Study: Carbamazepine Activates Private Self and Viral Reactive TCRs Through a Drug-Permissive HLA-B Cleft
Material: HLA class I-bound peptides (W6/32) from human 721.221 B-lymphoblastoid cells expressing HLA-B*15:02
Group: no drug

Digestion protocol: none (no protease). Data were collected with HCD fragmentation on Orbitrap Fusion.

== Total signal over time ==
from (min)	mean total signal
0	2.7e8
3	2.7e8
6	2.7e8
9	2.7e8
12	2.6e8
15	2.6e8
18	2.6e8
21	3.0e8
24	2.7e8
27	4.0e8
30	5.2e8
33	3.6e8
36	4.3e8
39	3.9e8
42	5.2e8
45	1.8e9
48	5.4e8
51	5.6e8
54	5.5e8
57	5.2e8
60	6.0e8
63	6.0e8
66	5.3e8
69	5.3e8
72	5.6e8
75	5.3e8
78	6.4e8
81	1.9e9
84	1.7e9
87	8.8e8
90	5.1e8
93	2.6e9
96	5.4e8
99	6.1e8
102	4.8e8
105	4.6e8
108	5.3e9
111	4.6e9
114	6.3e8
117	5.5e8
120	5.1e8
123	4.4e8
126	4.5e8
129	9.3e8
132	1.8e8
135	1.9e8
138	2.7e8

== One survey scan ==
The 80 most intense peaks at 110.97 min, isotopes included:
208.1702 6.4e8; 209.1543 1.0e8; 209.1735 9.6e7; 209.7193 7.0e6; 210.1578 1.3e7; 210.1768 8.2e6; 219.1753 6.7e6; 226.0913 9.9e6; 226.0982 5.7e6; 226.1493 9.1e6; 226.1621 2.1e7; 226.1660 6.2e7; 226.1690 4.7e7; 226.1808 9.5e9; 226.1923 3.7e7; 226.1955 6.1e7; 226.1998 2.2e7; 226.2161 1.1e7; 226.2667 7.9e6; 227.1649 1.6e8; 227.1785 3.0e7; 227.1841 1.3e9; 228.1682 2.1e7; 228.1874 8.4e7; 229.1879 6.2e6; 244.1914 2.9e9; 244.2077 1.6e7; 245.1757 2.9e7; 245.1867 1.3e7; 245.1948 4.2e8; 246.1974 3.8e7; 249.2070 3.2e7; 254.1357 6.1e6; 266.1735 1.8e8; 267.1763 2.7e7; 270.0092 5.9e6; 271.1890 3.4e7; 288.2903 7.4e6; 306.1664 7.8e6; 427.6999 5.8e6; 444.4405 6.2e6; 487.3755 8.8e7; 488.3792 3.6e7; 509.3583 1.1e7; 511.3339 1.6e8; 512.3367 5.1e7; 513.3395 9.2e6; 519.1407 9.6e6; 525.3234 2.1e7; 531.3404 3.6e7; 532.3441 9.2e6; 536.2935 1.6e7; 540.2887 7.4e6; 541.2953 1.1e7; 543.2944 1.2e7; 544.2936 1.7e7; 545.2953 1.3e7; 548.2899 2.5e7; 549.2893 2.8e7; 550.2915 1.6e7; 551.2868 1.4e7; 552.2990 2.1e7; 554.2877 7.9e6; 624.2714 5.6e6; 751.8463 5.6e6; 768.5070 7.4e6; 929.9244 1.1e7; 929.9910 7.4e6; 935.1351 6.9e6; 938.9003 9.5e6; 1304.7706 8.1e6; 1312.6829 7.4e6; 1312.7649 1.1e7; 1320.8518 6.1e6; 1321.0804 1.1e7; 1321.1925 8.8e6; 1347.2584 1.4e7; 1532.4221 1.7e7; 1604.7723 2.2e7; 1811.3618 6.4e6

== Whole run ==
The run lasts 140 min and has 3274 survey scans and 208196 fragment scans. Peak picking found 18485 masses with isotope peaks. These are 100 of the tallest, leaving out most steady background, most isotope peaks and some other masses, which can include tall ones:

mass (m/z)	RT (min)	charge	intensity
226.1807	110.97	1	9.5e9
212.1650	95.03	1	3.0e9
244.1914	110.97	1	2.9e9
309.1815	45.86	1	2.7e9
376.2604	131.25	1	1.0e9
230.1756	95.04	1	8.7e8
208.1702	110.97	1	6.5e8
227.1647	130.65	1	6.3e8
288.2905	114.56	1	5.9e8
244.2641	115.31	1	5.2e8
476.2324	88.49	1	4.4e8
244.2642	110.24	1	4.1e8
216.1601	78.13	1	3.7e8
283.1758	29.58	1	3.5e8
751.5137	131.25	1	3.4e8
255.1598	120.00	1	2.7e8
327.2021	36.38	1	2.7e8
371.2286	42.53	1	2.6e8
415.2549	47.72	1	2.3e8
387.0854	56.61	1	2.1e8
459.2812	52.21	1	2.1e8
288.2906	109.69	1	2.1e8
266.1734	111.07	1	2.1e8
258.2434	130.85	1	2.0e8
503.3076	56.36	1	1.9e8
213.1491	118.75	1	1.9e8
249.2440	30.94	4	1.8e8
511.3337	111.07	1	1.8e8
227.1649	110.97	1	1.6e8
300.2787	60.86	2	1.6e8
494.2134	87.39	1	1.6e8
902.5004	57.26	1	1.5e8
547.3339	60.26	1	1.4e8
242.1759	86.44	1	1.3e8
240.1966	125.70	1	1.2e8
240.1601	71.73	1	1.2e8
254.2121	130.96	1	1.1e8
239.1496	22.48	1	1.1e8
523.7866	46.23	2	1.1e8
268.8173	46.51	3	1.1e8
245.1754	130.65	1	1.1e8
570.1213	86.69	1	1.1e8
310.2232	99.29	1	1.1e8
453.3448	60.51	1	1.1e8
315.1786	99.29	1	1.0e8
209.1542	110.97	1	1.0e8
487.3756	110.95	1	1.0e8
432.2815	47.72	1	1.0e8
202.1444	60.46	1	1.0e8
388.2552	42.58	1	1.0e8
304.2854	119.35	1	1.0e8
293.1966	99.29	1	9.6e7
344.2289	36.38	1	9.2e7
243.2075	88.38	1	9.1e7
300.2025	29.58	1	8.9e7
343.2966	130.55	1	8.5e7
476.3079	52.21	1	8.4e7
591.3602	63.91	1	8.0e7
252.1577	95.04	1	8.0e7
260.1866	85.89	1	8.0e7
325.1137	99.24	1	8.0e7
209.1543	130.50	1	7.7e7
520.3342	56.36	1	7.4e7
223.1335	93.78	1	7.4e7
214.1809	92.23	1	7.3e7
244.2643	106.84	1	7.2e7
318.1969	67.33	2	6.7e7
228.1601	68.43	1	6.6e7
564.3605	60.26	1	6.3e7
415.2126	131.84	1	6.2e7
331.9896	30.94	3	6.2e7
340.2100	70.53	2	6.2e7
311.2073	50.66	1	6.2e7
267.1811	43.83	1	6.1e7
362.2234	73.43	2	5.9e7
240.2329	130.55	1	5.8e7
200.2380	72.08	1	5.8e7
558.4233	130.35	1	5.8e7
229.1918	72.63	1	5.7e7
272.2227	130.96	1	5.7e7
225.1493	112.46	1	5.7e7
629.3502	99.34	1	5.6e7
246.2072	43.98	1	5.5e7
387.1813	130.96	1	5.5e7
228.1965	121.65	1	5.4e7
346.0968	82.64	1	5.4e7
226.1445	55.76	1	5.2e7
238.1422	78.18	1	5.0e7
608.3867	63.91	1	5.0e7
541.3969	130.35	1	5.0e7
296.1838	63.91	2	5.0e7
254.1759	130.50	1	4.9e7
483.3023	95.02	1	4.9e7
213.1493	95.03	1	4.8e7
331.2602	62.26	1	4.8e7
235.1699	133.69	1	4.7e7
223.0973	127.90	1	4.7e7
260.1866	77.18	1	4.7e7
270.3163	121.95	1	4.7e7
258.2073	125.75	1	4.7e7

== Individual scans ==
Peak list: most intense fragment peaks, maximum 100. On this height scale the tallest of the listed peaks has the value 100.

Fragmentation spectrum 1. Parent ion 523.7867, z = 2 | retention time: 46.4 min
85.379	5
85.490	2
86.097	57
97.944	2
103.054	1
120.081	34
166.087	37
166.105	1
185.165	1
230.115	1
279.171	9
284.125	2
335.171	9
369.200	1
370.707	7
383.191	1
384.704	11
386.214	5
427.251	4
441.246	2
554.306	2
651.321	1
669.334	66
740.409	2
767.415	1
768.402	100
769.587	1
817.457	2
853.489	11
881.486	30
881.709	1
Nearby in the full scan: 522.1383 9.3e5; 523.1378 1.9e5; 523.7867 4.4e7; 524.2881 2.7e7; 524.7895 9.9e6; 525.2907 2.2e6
Ion assignments: {"b7": 768.402, "b6": 669.334, "imm. L/I": 86.097, "y1": 166.087, "imm. F": 120.081, "b8": 881.486, "a8": 853.489, "b7²⁺": 384.704, "b6²⁺": 335.171, "y2": 279.171, "b3": 386.214, "a7": 740.409, "b8²⁺": 441.246, "y7": 817.457, "b5": 554.306, "internal-PAD": 284.125, "b6-H2O": 651.321, "b2": 230.115, "internal-PADV": 383.191}
Proposed peptide: TQRPADVIF
Chance of being right: 99%
Source protein: DNA replication licensing factor MCM7 (MCM7, P33993)

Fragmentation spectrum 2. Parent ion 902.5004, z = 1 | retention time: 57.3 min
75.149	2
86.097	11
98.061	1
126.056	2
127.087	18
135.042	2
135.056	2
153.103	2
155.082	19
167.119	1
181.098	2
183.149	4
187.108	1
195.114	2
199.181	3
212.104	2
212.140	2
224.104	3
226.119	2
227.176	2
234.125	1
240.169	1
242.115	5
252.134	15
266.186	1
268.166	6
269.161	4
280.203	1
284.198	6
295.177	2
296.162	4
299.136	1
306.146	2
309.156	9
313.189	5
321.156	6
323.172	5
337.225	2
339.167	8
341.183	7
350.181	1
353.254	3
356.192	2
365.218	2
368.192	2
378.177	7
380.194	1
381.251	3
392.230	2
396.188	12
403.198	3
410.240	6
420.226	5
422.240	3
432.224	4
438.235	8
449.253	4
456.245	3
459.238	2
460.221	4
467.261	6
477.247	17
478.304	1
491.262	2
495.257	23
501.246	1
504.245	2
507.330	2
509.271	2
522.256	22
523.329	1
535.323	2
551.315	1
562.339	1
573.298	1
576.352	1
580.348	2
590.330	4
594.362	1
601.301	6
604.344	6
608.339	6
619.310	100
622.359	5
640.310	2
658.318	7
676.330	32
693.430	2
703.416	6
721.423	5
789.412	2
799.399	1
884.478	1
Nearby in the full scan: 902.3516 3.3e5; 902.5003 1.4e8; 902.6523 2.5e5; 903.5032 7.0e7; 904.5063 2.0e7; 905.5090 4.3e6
Ion assignments: {"y6": 619.310, "y7": 676.330, "y5": 522.256, "internal-GP": 155.082, "internal-GP-CO": 127.087, "internal-GPP": 252.134, "imm. L/I": 86.097, "internal-GPPG": 309.156, "internal-PPGSV": 438.235, "internal-PPGS": 339.167, "internal-PGSV": 341.183, "y7-H2O": 658.318, "b8-H2O": 703.416, "internal-LGP": 268.166, "b7-H2O": 604.344, "b3": 284.198, "y6-H2O": 601.301, "b7": 622.359, "b8": 721.423, "internal-PGS": 242.115, "b4": 381.251, "a2": 199.181, "internal-PGS-H2O": 224.104, "a4": 353.254, "b2": 227.176, "y5-H2O": 504.245, "b6": 535.323, "y8": 789.412, "a8": 693.430, "internal-LGPP": 365.218, "internal-PP": 195.114, "a6": 507.330, "a7": 594.362, "internal-SV": 187.108, "parent-H2O": 884.478, "b5": 478.304, "internal-PP-CO": 167.119}
Proposed peptide: ILGPPGSVY
Chance of being right: 99%
Source protein: Ubiquitin-conjugating enzyme E2 E1 (UBE2E1, P51965) (or a close relative)

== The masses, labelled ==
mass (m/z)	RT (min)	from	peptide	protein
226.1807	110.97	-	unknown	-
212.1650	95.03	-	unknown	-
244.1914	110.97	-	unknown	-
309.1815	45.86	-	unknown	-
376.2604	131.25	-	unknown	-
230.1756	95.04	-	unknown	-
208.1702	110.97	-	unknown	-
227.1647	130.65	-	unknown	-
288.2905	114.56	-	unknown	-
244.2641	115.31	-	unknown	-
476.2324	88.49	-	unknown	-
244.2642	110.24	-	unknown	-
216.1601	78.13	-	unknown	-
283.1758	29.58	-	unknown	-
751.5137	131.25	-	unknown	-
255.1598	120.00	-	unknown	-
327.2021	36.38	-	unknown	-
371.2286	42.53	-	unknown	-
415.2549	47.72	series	likely a PEG-type polymer or detergent, in a series 44.026 Da apart in neutral mass	-
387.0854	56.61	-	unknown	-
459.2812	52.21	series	likely a PEG-type polymer or detergent, in a series 44.026 Da apart in neutral mass	-
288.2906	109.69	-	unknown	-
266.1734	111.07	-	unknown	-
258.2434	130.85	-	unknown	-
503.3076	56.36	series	likely a PEG-type polymer or detergent, in a series 44.026 Da apart in neutral mass	-
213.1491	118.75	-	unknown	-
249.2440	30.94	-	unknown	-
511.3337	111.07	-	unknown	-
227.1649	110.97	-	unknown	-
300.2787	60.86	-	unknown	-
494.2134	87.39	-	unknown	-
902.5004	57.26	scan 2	ILGPPGSVY	UBE2E1 (or a close relative)
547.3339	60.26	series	likely a PEG-type polymer or detergent, in a series 44.026 Da apart in neutral mass	-
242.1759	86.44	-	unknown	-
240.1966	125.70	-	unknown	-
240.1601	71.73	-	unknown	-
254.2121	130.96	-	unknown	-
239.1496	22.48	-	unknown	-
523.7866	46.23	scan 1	TQRPADVIF	MCM7
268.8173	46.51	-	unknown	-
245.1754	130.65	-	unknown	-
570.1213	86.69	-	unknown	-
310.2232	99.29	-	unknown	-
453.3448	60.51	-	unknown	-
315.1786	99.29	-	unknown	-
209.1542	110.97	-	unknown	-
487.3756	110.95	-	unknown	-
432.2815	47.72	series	likely a PEG-type polymer or detergent, in a series 44.026 Da apart in neutral mass	-
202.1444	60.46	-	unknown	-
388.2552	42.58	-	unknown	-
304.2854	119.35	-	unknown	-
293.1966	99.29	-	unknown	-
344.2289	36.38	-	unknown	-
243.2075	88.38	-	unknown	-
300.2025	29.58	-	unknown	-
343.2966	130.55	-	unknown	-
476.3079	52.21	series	likely a PEG-type polymer or detergent, in a series 44.026 Da apart in neutral mass	-
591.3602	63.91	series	likely a PEG-type polymer or detergent, in a series 44.026 Da apart in neutral mass	-
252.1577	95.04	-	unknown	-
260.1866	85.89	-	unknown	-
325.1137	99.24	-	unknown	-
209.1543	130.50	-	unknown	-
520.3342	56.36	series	likely a PEG-type polymer or detergent, in a series 44.026 Da apart in neutral mass	-
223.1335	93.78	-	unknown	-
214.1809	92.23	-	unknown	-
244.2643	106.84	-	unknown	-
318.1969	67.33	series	likely a PEG-type polymer or detergent, in a series 44.026 Da apart in neutral mass	-
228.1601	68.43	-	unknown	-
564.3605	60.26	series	likely a PEG-type polymer or detergent, in a series 44.026 Da apart in neutral mass	-
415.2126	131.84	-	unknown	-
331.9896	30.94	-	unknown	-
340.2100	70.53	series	likely a PEG-type polymer or detergent, in a series 44.026 Da apart in neutral mass	-
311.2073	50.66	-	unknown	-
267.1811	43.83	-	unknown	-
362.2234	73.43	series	likely a PEG-type polymer or detergent, in a series 44.026 Da apart in neutral mass	-
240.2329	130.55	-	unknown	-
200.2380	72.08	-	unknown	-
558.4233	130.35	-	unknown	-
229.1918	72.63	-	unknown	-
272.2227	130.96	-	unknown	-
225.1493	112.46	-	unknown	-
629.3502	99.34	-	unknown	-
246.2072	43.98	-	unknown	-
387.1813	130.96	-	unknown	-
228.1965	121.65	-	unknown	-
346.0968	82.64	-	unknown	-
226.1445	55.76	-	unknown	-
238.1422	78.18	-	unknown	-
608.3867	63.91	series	likely a PEG-type polymer or detergent, in a series 44.026 Da apart in neutral mass	-
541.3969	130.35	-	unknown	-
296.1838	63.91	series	likely a PEG-type polymer or detergent, in a series 44.026 Da apart in neutral mass	-
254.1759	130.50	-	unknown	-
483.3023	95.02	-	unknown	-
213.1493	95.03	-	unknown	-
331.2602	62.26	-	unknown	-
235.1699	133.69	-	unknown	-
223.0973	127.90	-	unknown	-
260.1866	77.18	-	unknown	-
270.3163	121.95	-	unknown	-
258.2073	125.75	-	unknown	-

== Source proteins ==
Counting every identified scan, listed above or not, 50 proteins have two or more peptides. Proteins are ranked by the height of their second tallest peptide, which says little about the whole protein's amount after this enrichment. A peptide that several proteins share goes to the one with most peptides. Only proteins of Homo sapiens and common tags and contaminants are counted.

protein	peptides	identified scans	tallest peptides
Tubulin beta-4A chain (TUBB4A, P04350) (or a close relative)	4	43	1.2e7 6.1e6 2.4e6
Ubiquitin-conjugating enzyme E2 E1 (UBE2E1, P51965) (or a close relative)	3	23	1.5e8 4.1e6 0
Eukaryotic translation initiation factor 4 gamma 1 (EIF4G1, Q04637)	3	26	4.4e6 2.3e6 3.5e5
Ribosome production factor 1 (RPF1, Q9H9Y2)	2	8	2.0e6 1.9e6
DNA replication licensing factor MCM7 (MCM7, P33993)	2	24	1.1e8 1.5e6
Clathrin heavy chain 1 (CLTC, Q00610)	3	15	1.8e6 1.5e6 0
Proteasome inhibitor PI31 subunit (PSMF1, Q92530)	2	11	4.5e6 1.4e6
SWI/SNF-related matrix-associated actin-dependent regulator of chromatin subfamily A member 2 (SMARCA2, P51531)	2	17	2.0e7 1.2e6
Gamma-aminobutyric acid receptor-associated protein (GABARAP, O95166)	2	8	1.5e6 1.2e6
Fatty acid synthase (FASN, P49327)	2	9	1.4e6 9.9e5
V-type proton ATPase subunit S1 (ATP6AP1, Q15904)	2	8	1.3e6 9.7e5
Transferrin receptor protein 1 (TFRC, P02786)	2	16	2.3e6 9.1e5
Cation-independent mannose-6-phosphate receptor (IGF2R, P11717)	2	8	1.5e6 8.3e5
Rho GTPase-activating protein 1 (ARHGAP1, Q07960)	2	9	1.8e6 8.0e5
Flap endonuclease GEN homolog 1 (GEN1, Q17RS7)	2	10	8.5e5 7.9e5
Plasminogen activator inhibitor 2 (SERPINB2, P05120)	3	30	6.4e6 7.4e5 0
Transformation/transcription domain-associated protein (TRRAP, Q9Y4A5)	2	12	6.8e5 6.3e5
DNA damage-binding protein 1 (DDB1, Q16531)	2	10	2.3e6 5.9e5
Serine/threonine-protein kinase Sgk1 (SGK1, O00141)	2	8	1.0e6 5.9e5
SWI/SNF-related matrix-associated actin-dependent regulator of chromatin subfamily A member 4 (SMARCA4, P51532)	2	8	2.4e6 5.7e5
ATP-citrate synthase (ACLY, P53396)	2	9	8.3e5 5.6e5
Bromodomain adjacent to zinc finger domain protein 2A (BAZ2A, Q9UIF9)	2	6	6.1e5 5.3e5
T-complex protein 1 subunit theta (CCT8, P50990)	2	8	1.1e7 5.0e5
DENN domain-containing protein 3 (DENND3, A2RUS2)	2	10	5.6e5 4.6e5
Thyroid hormone receptor-associated protein 3 (THRAP3, Q9Y2W1)	3	8	6.0e5 4.5e5 2.8e5
WD repeat- and FYVE domain-containing protein 4 (WDFY4, Q6ZS81)	2	6	5.8e5 4.5e5
Acyl-CoA 6-desaturase (FADS2, O95864)	2	3	5.9e5 4.3e5
DNA polymerase delta catalytic subunit (POLD1, P28340)	2	10	2.5e6 4.2e5
DNA-directed RNA polymerase II subunit RPB2 (POLR2B, P30876)	2	8	1.5e6 4.1e5
Integrin alpha-4 (ITGA4, P13612)	2	6	7.5e5 4.0e5
Inosine-5'-monophosphate dehydrogenase 2 (IMPDH2, P12268)	2	8	6.6e5 3.6e5
DNA replication licensing factor MCM6 (MCM6, Q14566)	3	10	1.9e6 3.4e5 0
Activating signal cointegrator 1 complex subunit 1 (ASCC1, Q8N9N2)	2	5	5.2e6 3.4e5
Cohesin subunit SA-2 (STAG2, Q8N3U4)	2	6	9.1e5 2.7e5
Neutrophil cytosol factor 2 (NCF2, P19878)	2	11	1.2e6 2.4e5
DNA topoisomerase 2-alpha (TOP2A, P11388)	2	10	1.2e7 2.2e5
Arginine/serine-rich coiled-coil protein 2 (RSRC2, Q7L4I2)	2	7	7.9e5 2.1e5
Actin-like protein 6A (ACTL6A, O96019)	2	14	2.4e6 0
Anoctamin-5 (ANO5, Q75V66)	2	12	3.8e6 0
Transmembrane protein 70, mitochondrial (TMEM70, Q9BUB7)	2	11	1.4e6 0
Proliferating cell nuclear antigen (PCNA, P12004)	2	11	1.8e6 0
DNA-dependent protein kinase catalytic subunit (PRKDC, P78527)	2	10	3.4e6 0
Coatomer subunit beta' (COPB2, P35606)	2	9	1.5e6 0
Rab GTPase-activating protein 1-like (RABGAP1L, Q5R372)	2	8	3.1e6 0
Gamma-tubulin complex component 5 (TUBGCP5, Q96RT8)	2	7	2.0e6 0
ORM1-like protein 1 (ORMDL1, Q9P0S3)	2	6	3.7e5 0
Putative RRN3-like protein RRN3P2 (RRN3P2, A6NIE6) (or a close relative)	2	6	7.8e5 0
Immunoglobulin G-binding protein A (spa, P38507, Staphylococcus aureus), a common contaminant	2	6	4.4e5 0
Disintegrin and metalloproteinase domain-containing protein 10 (ADAM10, O14672)	2	5	5.6e5 0
Histone-arginine methyltransferase CARM1 (CARM1, Q86X55)	2	3	4.9e5 0